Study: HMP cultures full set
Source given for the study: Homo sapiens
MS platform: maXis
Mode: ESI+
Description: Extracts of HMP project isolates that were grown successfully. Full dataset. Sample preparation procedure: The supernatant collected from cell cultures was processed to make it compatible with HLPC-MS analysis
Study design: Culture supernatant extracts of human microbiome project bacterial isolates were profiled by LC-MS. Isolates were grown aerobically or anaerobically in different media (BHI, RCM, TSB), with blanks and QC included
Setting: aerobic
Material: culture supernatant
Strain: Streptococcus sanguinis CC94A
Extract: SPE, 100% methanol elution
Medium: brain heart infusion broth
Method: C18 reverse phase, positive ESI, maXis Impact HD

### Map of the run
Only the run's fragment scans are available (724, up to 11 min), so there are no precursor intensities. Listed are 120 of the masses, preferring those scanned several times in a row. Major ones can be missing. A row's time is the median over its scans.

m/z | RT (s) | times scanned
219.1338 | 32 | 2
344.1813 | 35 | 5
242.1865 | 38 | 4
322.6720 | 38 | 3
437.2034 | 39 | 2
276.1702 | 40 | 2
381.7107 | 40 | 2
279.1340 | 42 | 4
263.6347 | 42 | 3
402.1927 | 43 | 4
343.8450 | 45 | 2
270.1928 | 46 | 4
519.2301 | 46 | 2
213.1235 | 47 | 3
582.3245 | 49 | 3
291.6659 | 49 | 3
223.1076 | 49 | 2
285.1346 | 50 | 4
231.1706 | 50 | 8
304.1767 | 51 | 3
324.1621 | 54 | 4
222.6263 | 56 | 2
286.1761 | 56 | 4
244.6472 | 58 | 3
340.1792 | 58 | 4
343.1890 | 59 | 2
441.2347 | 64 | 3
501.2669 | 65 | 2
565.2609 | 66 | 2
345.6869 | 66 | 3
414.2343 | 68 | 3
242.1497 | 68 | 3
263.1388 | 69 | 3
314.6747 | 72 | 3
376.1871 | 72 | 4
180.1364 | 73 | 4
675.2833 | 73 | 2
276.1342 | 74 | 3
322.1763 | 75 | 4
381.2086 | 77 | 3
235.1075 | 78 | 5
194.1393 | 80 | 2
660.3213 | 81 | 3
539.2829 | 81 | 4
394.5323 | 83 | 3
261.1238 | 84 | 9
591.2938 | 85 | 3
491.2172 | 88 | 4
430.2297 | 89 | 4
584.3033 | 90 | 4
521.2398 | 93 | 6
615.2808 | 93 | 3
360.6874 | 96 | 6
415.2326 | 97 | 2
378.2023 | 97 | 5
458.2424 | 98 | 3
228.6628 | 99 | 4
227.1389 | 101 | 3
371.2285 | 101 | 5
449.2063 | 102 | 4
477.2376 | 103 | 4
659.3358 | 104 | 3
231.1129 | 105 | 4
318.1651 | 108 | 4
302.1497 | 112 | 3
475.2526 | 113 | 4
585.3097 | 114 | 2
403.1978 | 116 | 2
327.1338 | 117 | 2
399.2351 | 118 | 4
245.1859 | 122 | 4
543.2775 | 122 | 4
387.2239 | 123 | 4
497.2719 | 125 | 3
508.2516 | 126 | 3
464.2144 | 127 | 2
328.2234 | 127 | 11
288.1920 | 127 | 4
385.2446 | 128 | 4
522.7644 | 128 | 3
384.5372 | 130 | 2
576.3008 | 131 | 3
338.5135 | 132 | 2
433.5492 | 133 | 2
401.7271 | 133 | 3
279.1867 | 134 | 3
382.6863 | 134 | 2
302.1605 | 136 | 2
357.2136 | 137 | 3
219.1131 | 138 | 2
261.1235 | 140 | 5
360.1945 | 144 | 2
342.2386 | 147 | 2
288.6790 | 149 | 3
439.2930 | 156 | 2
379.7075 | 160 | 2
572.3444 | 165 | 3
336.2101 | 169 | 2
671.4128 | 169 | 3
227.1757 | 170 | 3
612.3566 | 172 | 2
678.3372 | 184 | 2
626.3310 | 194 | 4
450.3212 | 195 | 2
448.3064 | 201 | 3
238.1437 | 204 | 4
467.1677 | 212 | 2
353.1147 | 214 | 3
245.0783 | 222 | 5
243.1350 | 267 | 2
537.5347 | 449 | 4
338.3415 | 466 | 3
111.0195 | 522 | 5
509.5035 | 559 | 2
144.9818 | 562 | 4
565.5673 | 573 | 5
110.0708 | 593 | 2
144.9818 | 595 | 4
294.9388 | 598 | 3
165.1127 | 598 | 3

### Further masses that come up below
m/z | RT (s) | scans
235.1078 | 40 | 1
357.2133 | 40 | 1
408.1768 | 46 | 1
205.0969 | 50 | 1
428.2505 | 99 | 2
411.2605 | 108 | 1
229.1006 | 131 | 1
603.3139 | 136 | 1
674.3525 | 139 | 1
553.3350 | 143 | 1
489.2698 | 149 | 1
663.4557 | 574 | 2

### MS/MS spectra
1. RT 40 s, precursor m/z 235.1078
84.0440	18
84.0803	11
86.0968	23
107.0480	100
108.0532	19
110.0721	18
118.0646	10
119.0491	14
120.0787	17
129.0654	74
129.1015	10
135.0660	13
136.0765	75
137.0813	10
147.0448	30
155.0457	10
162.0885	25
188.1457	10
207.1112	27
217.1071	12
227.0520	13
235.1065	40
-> Tentatively cyclo(L-Tyr-Ala), CC1NC(=O)C(Cc2ccc(O)cc2)NC1=O or a related isomer (C12H14N2O3, [M+H]+).
Fragment ions:
- 84.0440 C4H6NO+
- 84.0803 C5H10N+
- 107.0480 C7H7O+
- 118.0646 C8H8N+
- 119.0491 C8H7O+
- 129.0654 C5H9N2O2+
- 136.0765 C8H10NO+ (loss of C4H5NO2)
- 147.0448 C9H7O2+ (loss of C3H8N2O)
- 155.0457 C6H7N2O3+ (loss of C6H8)
- 207.1112 C11H15N2O2+ (loss of CO)
- 235.1065 C12H15N2O3+ (precursor)

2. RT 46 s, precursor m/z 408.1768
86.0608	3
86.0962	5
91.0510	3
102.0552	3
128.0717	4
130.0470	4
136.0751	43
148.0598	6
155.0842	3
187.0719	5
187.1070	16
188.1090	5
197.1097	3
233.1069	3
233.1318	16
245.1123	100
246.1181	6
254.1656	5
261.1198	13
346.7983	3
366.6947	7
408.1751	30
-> [M+H]+ of C19H25N3O7; probably Tyr-Pro-Glu, NC(Cc1ccc(O)cc1)C(=O)N1CCCC1C(=O)NC(CCC(=O)O)C(=O)O or a near isomer. Class: Polypeptides.
Fragment ions:
- 86.0962 C5H12N+
- 136.0751 C8H10NO+
- 148.0598 C5H10NO4+
- 187.0719 C7H11N2O4+
- 187.1070 C8H15N2O3+
- 233.1318 C18H17+
- 245.1123 C10H17N2O5+
- 254.1656 C16H20N3+

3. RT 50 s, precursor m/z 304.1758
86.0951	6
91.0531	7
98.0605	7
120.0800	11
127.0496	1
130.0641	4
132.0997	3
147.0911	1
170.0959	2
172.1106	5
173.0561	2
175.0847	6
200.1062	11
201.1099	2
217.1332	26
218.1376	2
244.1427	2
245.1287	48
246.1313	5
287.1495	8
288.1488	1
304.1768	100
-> [M+H]+ of C15H21N5O2; probably N=C(N)NCCCC1NC(=O)C(Cc2ccccc2)NC1=O or a near isomer.
Fragment ions:
- 86.0951 C5H12N+
- 91.0531 C7H7+
- 98.0605 C5H8NO+
- 130.0641 C9H8N+
- 170.0959 C12H12N+
- 172.1106 C12H14N+
- 175.0847 C8H9N5+•
- 200.1062 C13H14NO+
- 217.1332 C13H17N2O+ (loss of C2H5N3O)
- 244.1427 C14H18N3O+ (loss of CH4N2O)
- 245.1287 C14H17N2O2+ (loss of CH5N3)
- 287.1495 C15H19N4O2+ (loss of NH3)
- 304.1768 C15H22N5O2+ (precursor)

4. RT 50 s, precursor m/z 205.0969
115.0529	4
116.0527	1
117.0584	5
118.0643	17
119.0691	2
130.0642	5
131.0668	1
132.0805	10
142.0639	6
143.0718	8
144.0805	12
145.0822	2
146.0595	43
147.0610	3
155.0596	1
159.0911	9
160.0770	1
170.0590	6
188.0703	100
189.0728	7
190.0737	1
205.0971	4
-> [M+H]+, C11H12N2O2, NC(Cc1c[nH]c2ccccc12)C(=O)O, Tryptophan [level 2] The spectrum does not separate it from O=C(O)CNCc1c[nH]c2ccccc12.
Fragment ions:
- 115.0529 C9H7+ (loss of C2H6N2O2)
- 118.0643 C8H8N+ (loss of C3H5NO2)
- 130.0642 C9H8N+ (loss of C2H5NO2)
- 132.0805 C9H10N+ (loss of C2H3NO2)
- 142.0639 C10H8N+ (loss of CH5NO2)
- 144.0805 C10H10N+ (loss of CH3NO2)
- 146.0595 C9H8NO+ (loss of C2H5NO)
- 159.0911 C10H11N2+ (loss of CH2O2)
- 170.0590 C11H8NO+ (loss of H2O + NH3)
- 188.0703 C11H10NO2+ (loss of NH3)
- 205.0971 C11H13N2O2+ (precursor)

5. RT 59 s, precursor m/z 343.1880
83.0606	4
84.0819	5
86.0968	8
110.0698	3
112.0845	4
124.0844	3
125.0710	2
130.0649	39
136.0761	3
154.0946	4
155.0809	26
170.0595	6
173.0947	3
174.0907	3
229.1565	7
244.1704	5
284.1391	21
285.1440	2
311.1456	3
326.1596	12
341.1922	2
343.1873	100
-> Tentatively NC(N)=NCCCC1NC(=O)C(Cc2c[nH]c3ccccc23)NC1=O or a related isomer (C17H22N6O2, [M+H]+). Class: Indoles and derivatives. A better scan would help confirm this.
Fragment ions:
- 83.0606 C4H7N2+
- 86.0968 C5H12N+
- 110.0698 C5H8N3+
- 125.0710 C6H9N2O+
- 130.0649 C9H8N+
- 136.0761 C8H10NO+
- 155.0809 C7H11N2O2+
- 170.0595 C11H8NO+
- 174.0907 C11H12NO+
- 229.1565 C14H19N3+•
- 284.1391 C16H18N3O2+ (loss of CH5N3)
- 326.1596 C17H20N5O2+ (loss of NH3)
- 343.1873 C17H23N6O2+ (precursor)

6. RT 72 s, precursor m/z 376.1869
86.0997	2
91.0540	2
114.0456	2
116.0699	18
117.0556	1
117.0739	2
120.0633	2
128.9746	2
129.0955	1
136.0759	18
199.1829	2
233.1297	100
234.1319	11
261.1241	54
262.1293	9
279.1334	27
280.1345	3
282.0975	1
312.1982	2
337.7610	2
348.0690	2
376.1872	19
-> [M+H]+ of C19H25N3O5; probably Pro-Tyr-Pro, O=C(NC(Cc1ccc(O)cc1)C(=O)N1CCCC1C(=O)O)C1CCCN1 or a near isomer.
Fragment ions:
- 116.0699 C5H10NO2+
- 136.0759 C8H10NO+
- 233.1297 C13H17N2O2+
- 261.1241 C14H17N2O3+
- 279.1334 C14H19N2O4+ (loss of C5H7NO)
- 376.1872 C19H26N3O5+ (precursor)

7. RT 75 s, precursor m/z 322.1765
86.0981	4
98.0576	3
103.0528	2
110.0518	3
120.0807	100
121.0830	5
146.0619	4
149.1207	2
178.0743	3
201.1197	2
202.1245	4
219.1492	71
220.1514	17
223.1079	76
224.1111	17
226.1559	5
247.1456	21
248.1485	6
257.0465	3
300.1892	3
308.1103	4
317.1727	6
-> [M+H]+ of C16H23N3O4; probably Val-Phe-Gly, CC(C)C(N)C(=O)NC(Cc1ccccc1)C(=O)NCC(=O)O or a near isomer. Class: Polypeptides.
Fragment ions:
- 219.1492 C13H19N2O+
- 223.1079 C11H15N2O3+ (loss of C5H9NO)
- 247.1456 C14H19N2O2+ (loss of C2H5NO2)

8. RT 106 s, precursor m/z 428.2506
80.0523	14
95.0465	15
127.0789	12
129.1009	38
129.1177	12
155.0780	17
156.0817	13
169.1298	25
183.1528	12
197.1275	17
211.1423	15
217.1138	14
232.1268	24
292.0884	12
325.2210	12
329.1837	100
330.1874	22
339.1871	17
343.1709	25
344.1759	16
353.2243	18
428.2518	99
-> Tentatively CC(C)C(N)C(=O)N1CCCC1C(=O)NCC(=O)NC(C(=O)NCC(=O)O)C(C)C or a related isomer (C19H33N5O6, [M+H]+).
Fragment ions:
- 95.0465 C4H5N3+•
- 156.0817 C11H10N+
- 197.1275 C10H17N2O2+
- 325.2210 C16H29N4O3+
- 339.1871 C15H25N5O4+•
- 343.1709 C15H25N3O6+•
- 428.2518 C19H34N5O6+ (precursor)

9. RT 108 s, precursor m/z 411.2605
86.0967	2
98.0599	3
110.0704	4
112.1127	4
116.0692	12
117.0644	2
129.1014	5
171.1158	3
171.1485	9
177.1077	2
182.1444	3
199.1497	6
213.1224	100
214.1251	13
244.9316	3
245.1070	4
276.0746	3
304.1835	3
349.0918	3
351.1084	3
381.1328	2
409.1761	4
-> [M+H]+ of C20H34N4O5; probably CC(C)C(N)C(=O)NC(C(=O)N1CCCC1C(=O)N1CCCC1C(=O)O)C(C)C or a near isomer. Class: Polypeptides.
Fragment ions:
- 110.0704 C5H8N3+
- 129.1014 C6H13N2O+
- 171.1485 C9H19N2O+
- 213.1224 C10H17N2O3+

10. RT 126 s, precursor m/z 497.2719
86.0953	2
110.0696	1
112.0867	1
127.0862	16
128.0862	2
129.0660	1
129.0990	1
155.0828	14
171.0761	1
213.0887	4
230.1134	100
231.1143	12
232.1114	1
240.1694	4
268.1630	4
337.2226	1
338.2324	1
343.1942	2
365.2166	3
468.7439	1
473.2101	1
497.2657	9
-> Tentatively CCC(C)C(NC(=O)C1CCCN1C(=O)CN)C(=O)N1CCCC1C(=O)NC(CC(N)=O)C(=O)O or a related isomer (C22H36N6O7, [M+H]+). Class: Polypeptides.
Fragment ions:
- 127.0862 C6H11N2O+
- 213.0887 C10H9N6+
- 230.1134 C9H16N3O4+
- 497.2657 C22H37N6O7+ (precursor)

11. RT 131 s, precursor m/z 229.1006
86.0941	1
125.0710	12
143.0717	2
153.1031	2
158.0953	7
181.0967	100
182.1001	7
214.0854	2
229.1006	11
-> Tentatively cyclo(methionylpropyl), CSCCC1NC(=O)C2CCCN2C1=O or a related isomer (C10H16N2O2S, [M+H]+).
Fragment ions:
- 125.0710 C6H9N2O+
- 181.0967 C9H13N2O2+ (loss of CH4S)
- 229.1006 C10H17N2O2S+ (precursor)

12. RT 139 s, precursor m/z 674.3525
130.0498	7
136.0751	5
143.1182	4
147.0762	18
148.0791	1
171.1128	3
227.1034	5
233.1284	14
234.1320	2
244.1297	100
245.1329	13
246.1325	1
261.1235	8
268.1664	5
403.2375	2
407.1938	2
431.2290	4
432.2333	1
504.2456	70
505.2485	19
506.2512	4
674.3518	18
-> Tentatively CC(N)C(=O)NC(C(=O)N1CCCC1C(=O)NC(Cc1ccc(O)cc1)C(=O)N1CCCC1C(=O)NC(CCC(N)=O)C(=O)O)C(C)C or a related isomer (C32H47N7O9, [M+H]+).
Fragment ions:
- 130.0498 C5H8NO3+
- 136.0751 C8H10NO+
- 143.1182 C7H15N2O+
- 147.0762 C5H11N2O3+
- 233.1284 C13H17N2O2+
- 261.1235 C14H17N2O3+
- 674.3518 C32H48N7O9+ (precursor)

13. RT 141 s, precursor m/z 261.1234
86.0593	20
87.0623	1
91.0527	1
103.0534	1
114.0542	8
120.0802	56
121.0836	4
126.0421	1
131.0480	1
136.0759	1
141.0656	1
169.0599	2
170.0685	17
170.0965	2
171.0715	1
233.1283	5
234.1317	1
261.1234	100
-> Level 3: C14H16N2O3 | [M+H]+ | cyclo(Phe-4-Hyp) or isomer | O=C1C(Cc2ccccc2)NC(=O)C2CC(O)CN12.
Fragment ions:
- 103.0534 C8H7+
- 114.0542 C5H8NO2+
- 131.0480 C9H7O+
- 170.0685 C7H10N2O3+•
- 233.1283 C13H17N2O2+ (loss of CO)
- 261.1234 C14H17N2O3+ (precursor)

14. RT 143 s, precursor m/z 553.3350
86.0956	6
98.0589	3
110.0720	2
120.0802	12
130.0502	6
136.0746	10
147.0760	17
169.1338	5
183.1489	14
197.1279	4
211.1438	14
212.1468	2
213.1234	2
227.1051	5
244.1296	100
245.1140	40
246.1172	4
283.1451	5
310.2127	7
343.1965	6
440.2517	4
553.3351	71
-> Tentatively CC(C)CC(N)C(=O)N1CCCC1C(=O)NC(C(=O)N1CCCC1C(=O)NC(CCC(N)=O)C(=O)O)C(C)C or a related isomer (C26H44N6O7, [M+H]+).
Fragment ions:
- 86.0956 C5H12N+
- 130.0502 C5H8NO3+
- 136.0746 C8H10NO+
- 147.0760 C5H11N2O3+
- 169.1338 C9H17N2O+
- 183.1489 C10H19N2O+
- 211.1438 C11H19N2O2+
- 244.1296 C10H18N3O4+
- 283.1451 C17H19N2O2+
- 310.2127 C16H28N3O3+
- 343.1965 C15H27N4O5+
- 553.3351 C26H45N6O7+ (precursor)

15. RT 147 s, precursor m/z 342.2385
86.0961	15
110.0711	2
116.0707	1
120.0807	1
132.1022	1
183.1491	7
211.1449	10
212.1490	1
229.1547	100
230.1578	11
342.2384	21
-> C17H31N3O4, seen as [M+H]+. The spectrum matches diprotin A, CCC(C)C(N)C(=O)N1CCCC1C(=O)NC(C(=O)O)C(C)CC (MSI level 2). Regioisomers cannot be ruled out by MS2.
Fragment ions:
- 86.0961 C5H12N+
- 132.1022 C6H14NO2+
- 183.1491 C10H19N2O+
- 211.1449 C11H19N2O2+
- 229.1547 C11H21N2O3+
- 342.2384 C17H32N3O4+ (precursor)

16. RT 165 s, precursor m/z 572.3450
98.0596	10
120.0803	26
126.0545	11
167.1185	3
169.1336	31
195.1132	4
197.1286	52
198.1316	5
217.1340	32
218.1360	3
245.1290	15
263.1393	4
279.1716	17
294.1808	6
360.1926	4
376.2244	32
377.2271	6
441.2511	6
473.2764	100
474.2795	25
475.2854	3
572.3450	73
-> Tentatively CC(C)CC(NC(=O)C(Cc1ccccc1)NC(=O)C1CCCN1C(=O)C1CCCN1C(=O)C(N)C(C)C)C(=O)O or a related isomer (C30H45N5O6, [M+H]+).
Fragment ions:
- 98.0596 C5H8NO+
- 126.0545 C6H8NO2+
- 169.1336 C9H17N2O+
- 195.1132 C10H15N2O2+
- 197.1286 C10H17N2O2+
- 217.1340 C13H17N2O+
- 245.1290 C14H17N2O2+
- 263.1393 C14H19N2O3+
- 279.1716 C15H23N2O3+
- 294.1808 C15H24N3O3+
- 360.1926 C19H26N3O4+
- 473.2764 C25H37N4O5+ (loss of C5H9NO)
- 572.3450 C30H46N5O6+ (precursor)

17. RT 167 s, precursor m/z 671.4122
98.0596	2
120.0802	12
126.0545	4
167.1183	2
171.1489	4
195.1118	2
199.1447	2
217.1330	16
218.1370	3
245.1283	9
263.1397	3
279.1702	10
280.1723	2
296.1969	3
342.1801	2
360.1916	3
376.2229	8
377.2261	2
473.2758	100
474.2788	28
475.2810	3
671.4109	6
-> Tentatively CC(C)CC(NC(=O)C(Cc1ccccc1)NC(=O)C1CCCN1C(=O)C1CCCN1C(=O)C(NC(=O)C(N)C(C)C)C(C)C)C(=O)O or a related isomer (C35H54N6O7, [M+H]+).
Fragment ions:
- 217.1330 C13H17N2O+
- 245.1283 C14H17N2O2+
- 279.1702 C15H23N2O3+
- 376.2229 C20H30N3O4+
- 473.2758 C25H37N4O5+
- 671.4109 C35H55N6O7+ (precursor)

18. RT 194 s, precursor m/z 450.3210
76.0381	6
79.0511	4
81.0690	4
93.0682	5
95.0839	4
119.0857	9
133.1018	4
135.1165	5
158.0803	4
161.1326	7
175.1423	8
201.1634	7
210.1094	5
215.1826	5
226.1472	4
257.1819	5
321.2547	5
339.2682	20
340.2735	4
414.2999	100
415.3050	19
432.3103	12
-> C26H43NO5, [M+H]+: Glycoursodeoxycholic acid or an isomer (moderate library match). C1CC(C(C)CCC(=O)NCC(=O)O)C2(C)CCC3C(C(O)CC4CC(O)CCC43C)C12 Alternative with the same formula: glycodeoxycholic acid (CC(CCC(=O)NCC(=O)O)C1CCC2C3CCC4CC(O)CCC4(C)C3CC(O)C12C).
Fragment ions:
- 76.0381 C2H6NO2+
- 158.0803 C7H12NO3+
- 161.1326 C12H17+
- 201.1634 C15H21+
- 321.2547 C24H33+
- 339.2682 C24H35O+
- 414.2999 C26H40NO3+ (loss of 2 H2O)
- 432.3103 C26H42NO4+ (loss of H2O)

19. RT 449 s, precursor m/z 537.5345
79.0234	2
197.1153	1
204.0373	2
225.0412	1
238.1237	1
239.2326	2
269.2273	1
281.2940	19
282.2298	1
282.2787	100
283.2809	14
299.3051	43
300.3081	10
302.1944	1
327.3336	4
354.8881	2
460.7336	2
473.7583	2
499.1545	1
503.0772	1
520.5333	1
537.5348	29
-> Tentatively N-[2-(hexadecanoylamino)ethyl]hexadecanamide, CCCCCCCCCCCCCCCC(=O)NCCNC(=O)CCCCCCCCCCCCCCC or a related isomer (C34H68N2O2, [M+H]+).
Fragment ions:
- 281.2940 C18H37N2+
- 282.2787 C18H36NO+
- 299.3051 C18H39N2O+
- 537.5348 C34H69N2O2+ (precursor)

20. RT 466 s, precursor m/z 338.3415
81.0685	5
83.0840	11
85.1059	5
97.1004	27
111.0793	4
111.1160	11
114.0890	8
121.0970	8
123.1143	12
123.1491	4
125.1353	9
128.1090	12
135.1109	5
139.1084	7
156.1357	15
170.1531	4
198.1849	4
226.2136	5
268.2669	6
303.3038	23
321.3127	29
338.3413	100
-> Likely the lipid FA 22:1 amide (C22H43NO, [M+H]+).

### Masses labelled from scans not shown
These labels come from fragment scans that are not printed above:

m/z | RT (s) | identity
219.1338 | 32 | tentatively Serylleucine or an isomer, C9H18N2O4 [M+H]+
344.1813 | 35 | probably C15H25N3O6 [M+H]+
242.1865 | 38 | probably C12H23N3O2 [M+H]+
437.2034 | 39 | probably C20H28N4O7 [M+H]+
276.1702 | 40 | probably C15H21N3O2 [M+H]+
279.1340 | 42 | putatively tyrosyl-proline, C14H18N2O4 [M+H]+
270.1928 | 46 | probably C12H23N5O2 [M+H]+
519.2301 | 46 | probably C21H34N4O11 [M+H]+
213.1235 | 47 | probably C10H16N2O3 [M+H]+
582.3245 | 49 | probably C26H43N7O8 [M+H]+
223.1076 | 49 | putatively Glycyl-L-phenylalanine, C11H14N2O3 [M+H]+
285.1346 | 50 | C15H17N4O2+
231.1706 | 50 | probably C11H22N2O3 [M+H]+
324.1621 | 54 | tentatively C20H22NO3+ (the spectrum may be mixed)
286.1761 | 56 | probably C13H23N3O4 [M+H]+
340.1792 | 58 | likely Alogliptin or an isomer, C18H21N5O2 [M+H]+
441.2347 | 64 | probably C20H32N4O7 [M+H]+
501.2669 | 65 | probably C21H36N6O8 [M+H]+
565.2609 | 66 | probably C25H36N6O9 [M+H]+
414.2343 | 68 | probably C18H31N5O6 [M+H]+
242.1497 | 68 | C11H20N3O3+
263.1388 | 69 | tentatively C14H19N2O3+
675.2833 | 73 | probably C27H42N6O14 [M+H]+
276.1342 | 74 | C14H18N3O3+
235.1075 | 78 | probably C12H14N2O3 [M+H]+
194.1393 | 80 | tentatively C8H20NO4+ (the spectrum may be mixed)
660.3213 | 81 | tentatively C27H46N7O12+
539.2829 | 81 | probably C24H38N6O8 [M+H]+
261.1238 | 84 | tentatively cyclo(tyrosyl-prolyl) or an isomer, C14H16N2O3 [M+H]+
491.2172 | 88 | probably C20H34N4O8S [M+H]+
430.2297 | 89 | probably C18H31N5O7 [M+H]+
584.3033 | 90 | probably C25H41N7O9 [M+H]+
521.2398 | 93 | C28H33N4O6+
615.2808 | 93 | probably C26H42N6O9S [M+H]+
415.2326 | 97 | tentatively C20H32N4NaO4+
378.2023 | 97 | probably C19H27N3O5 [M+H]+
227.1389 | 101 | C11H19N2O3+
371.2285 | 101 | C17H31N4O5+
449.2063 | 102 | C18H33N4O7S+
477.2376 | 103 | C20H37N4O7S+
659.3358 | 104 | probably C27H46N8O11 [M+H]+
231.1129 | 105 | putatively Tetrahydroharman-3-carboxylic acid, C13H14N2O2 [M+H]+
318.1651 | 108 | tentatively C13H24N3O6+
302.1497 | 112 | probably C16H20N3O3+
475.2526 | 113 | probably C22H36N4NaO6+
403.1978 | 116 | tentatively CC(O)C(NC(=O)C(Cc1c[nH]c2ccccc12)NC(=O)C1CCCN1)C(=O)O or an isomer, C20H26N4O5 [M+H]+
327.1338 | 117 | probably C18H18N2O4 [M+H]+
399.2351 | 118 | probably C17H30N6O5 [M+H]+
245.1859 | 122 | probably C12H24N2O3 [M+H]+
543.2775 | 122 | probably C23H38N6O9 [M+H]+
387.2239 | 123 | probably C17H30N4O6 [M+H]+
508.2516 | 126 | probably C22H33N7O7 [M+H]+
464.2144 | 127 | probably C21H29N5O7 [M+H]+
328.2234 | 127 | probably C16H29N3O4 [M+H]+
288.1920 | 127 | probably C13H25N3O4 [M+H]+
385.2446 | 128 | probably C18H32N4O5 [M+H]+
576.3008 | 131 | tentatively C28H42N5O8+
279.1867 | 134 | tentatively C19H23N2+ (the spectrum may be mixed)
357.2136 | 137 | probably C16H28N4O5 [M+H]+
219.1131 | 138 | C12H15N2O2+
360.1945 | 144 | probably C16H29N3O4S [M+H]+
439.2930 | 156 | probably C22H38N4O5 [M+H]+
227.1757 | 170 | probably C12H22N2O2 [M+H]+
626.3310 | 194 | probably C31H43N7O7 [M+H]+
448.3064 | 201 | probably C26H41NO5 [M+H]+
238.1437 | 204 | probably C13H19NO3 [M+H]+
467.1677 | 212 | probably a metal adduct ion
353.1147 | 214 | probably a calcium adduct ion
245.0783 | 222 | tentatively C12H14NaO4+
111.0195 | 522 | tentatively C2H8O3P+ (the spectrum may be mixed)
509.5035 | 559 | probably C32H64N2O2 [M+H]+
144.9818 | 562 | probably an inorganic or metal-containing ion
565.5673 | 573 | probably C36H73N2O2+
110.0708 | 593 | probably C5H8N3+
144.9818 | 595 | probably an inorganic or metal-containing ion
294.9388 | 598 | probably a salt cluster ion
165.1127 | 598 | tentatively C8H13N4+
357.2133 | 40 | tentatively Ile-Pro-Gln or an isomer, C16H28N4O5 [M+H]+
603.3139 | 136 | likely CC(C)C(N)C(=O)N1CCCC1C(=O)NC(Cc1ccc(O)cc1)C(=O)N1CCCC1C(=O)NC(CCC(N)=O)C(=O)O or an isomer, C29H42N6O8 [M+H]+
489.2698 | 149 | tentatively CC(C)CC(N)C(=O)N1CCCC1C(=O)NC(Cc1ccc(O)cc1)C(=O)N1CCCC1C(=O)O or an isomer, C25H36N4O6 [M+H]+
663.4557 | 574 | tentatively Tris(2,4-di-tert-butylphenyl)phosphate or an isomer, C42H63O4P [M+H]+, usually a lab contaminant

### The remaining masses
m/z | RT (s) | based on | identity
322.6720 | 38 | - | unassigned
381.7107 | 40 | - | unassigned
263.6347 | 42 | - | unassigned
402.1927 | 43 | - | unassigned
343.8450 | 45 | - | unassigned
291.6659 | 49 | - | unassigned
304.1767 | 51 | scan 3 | likely N=C(N)NCCCC1NC(=O)C(Cc2ccccc2)NC1=O or an isomer, C15H21N5O2 [M+H]+
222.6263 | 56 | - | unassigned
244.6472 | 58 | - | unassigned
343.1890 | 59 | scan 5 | tentatively NC(N)=NCCCC1NC(=O)C(Cc2c[nH]c3ccccc23)NC1=O or an isomer, C17H22N6O2 [M+H]+
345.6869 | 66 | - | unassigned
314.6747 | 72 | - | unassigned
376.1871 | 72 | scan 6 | likely Pro-Tyr-Pro or an isomer, C19H25N3O5 [M+H]+
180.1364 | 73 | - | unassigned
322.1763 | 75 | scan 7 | likely Val-Phe-Gly or an isomer, C16H23N3O4 [M+H]+
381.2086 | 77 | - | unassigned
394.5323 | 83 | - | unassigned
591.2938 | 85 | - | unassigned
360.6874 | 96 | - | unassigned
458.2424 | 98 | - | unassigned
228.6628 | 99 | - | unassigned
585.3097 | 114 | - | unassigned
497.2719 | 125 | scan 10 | tentatively CCC(C)C(NC(=O)C1CCCN1C(=O)CN)C(=O)N1CCCC1C(=O)NC(CC(N)=O)C(=O)O or an isomer, C22H36N6O7 [M+H]+
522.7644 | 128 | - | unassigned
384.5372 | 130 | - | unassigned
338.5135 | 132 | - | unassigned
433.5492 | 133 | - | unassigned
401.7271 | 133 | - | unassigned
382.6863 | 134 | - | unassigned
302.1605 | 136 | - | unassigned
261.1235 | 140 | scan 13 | tentatively cyclo(Phe-4-Hyp) or an isomer, C14H16N2O3 [M+H]+
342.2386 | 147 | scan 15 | putatively diprotin A or an isomer, C17H31N3O4 [M+H]+
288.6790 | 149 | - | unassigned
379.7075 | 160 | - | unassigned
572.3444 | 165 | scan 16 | tentatively CC(C)CC(NC(=O)C(Cc1ccccc1)NC(=O)C1CCCN1C(=O)C1CCCN1C(=O)C(N)C(C)C)C(=O)O or an isomer, C30H45N5O6 [M+H]+
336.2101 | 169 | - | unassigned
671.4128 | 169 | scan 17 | tentatively CC(C)CC(NC(=O)C(Cc1ccccc1)NC(=O)C1CCCN1C(=O)C1CCCN1C(=O)C(NC(=O)C(N)C(C)C)C(C)C)C(=O)O or an isomer, C35H54N6O7 [M+H]+
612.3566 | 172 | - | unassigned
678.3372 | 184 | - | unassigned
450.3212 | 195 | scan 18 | tentatively Glycoursodeoxycholic acid or an isomer, C26H43NO5 [M+H]+
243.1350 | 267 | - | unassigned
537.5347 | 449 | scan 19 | tentatively N-[2-(hexadecanoylamino)ethyl]hexadecanamide or an isomer, C34H68N2O2 [M+H]+, usually a lab contaminant
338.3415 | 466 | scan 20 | likely FA 22:1 amide, C22H43NO [M+H]+, usually a lab contaminant
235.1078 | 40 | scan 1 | tentatively cyclo(L-Tyr-Ala) or an isomer, C12H14N2O3 [M+H]+
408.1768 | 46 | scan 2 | likely Tyr-Pro-Glu or an isomer, C19H25N3O7 [M+H]+
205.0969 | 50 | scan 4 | putatively Tryptophan or an isomer, C11H12N2O2 [M+H]+
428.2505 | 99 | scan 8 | tentatively CC(C)C(N)C(=O)N1CCCC1C(=O)NCC(=O)NC(C(=O)NCC(=O)O)C(C)C or an isomer, C19H33N5O6 [M+H]+
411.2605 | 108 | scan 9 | likely CC(C)C(N)C(=O)NC(C(=O)N1CCCC1C(=O)N1CCCC1C(=O)O)C(C)C or an isomer, C20H34N4O5 [M+H]+
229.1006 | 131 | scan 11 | tentatively cyclo(methionylpropyl) or an isomer, C10H16N2O2S [M+H]+
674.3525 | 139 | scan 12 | tentatively CC(N)C(=O)NC(C(=O)N1CCCC1C(=O)NC(Cc1ccc(O)cc1)C(=O)N1CCCC1C(=O)NC(CCC(N)=O)C(=O)O)C(C)C or an isomer, C32H47N7O9 [M+H]+
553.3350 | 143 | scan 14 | tentatively CC(C)CC(N)C(=O)N1CCCC1C(=O)NC(C(=O)N1CCCC1C(=O)NC(CCC(N)=O)C(=O)O)C(C)C or an isomer, C26H44N6O7 [M+H]+

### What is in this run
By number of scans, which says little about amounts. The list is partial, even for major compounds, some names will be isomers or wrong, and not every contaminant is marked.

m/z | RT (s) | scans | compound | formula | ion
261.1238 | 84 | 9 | tentatively cyclo(tyrosyl-prolyl) or an isomer | C14H16N2O3 | [M+H]+
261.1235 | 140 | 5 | tentatively cyclo(Phe-4-Hyp) or an isomer | C14H16N2O3 | [M+H]+
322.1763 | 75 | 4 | likely Val-Phe-Gly or an isomer | C16H23N3O4 | [M+H]+
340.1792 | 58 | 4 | likely Alogliptin or an isomer | C18H21N5O2 | [M+H]+
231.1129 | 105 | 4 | putatively Tetrahydroharman-3-carboxylic acid | C13H14N2O2 | [M+H]+
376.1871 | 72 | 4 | likely Pro-Tyr-Pro or an isomer | C19H25N3O5 | [M+H]+
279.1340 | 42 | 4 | putatively tyrosyl-proline | C14H18N2O4 | [M+H]+
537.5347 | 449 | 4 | tentatively N-[2-(hexadecanoylamino)ethyl]hexadecanamide or an isomer, usually a lab contaminant | C34H68N2O2 | [M+H]+
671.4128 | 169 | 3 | tentatively CC(C)CC(NC(=O)C(Cc1ccccc1)NC(=O)C1CCCN1C(=O)C1CCCN1C(=O)C(NC(=O)C(N)C(C)C)C(C)C)C(=O)O or an isomer | C35H54N6O7 | [M+H]+
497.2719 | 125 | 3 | tentatively CCC(C)C(NC(=O)C1CCCN1C(=O)CN)C(=O)N1CCCC1C(=O)NC(CC(N)=O)C(=O)O or an isomer | C22H36N6O7 | [M+H]+
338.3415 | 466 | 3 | likely FA 22:1 amide, usually a lab contaminant | C22H43NO | [M+H]+
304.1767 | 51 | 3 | likely N=C(N)NCCCC1NC(=O)C(Cc2ccccc2)NC1=O or an isomer | C15H21N5O2 | [M+H]+
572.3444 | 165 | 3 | tentatively CC(C)CC(NC(=O)C(Cc1ccccc1)NC(=O)C1CCCN1C(=O)C1CCCN1C(=O)C(N)C(C)C)C(=O)O or an isomer | C30H45N5O6 | [M+H]+
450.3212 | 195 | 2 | tentatively Glycoursodeoxycholic acid or an isomer | C26H43NO5 | [M+H]+
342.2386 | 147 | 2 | putatively diprotin A or an isomer | C17H31N3O4 | [M+H]+
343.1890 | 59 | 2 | tentatively NC(N)=NCCCC1NC(=O)C(Cc2c[nH]c3ccccc23)NC1=O or an isomer | C17H22N6O2 | [M+H]+
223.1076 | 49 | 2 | putatively Glycyl-L-phenylalanine | C11H14N2O3 | [M+H]+
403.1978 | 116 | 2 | tentatively CC(O)C(NC(=O)C(Cc1c[nH]c2ccccc12)NC(=O)C1CCCN1)C(=O)O or an isomer | C20H26N4O5 | [M+H]+
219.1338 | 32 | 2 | tentatively Serylleucine or an isomer | C9H18N2O4 | [M+H]+
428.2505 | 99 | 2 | tentatively CC(C)C(N)C(=O)N1CCCC1C(=O)NCC(=O)NC(C(=O)NCC(=O)O)C(C)C or an isomer | C19H33N5O6 | [M+H]+
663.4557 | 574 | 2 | tentatively Tris(2,4-di-tert-butylphenyl)phosphate or an isomer, usually a lab contaminant | C42H63O4P | [M+H]+
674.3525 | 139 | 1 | tentatively CC(N)C(=O)NC(C(=O)N1CCCC1C(=O)NC(Cc1ccc(O)cc1)C(=O)N1CCCC1C(=O)NC(CCC(N)=O)C(=O)O)C(C)C or an isomer | C32H47N7O9 | [M+H]+
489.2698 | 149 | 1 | tentatively CC(C)CC(N)C(=O)N1CCCC1C(=O)NC(Cc1ccc(O)cc1)C(=O)N1CCCC1C(=O)O or an isomer | C25H36N4O6 | [M+H]+
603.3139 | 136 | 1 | likely CC(C)C(N)C(=O)N1CCCC1C(=O)NC(Cc1ccc(O)cc1)C(=O)N1CCCC1C(=O)NC(CCC(N)=O)C(=O)O or an isomer | C29H42N6O8 | [M+H]+
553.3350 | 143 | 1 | tentatively CC(C)CC(N)C(=O)N1CCCC1C(=O)NC(C(=O)N1CCCC1C(=O)NC(CCC(N)=O)C(=O)O)C(C)C or an isomer | C26H44N6O7 | [M+H]+
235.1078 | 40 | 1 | tentatively cyclo(L-Tyr-Ala) or an isomer | C12H14N2O3 | [M+H]+
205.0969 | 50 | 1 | putatively Tryptophan or an isomer | C11H12N2O2 | [M+H]+
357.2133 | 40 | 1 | tentatively Ile-Pro-Gln or an isomer | C16H28N4O5 | [M+H]+
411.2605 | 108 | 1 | likely CC(C)C(N)C(=O)NC(C(=O)N1CCCC1C(=O)N1CCCC1C(=O)O)C(C)C or an isomer | C20H34N4O5 | [M+H]+
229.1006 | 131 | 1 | tentatively cyclo(methionylpropyl) or an isomer | C10H16N2O2S | [M+H]+
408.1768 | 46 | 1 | likely Tyr-Pro-Glu or an isomer | C19H25N3O7 | [M+H]+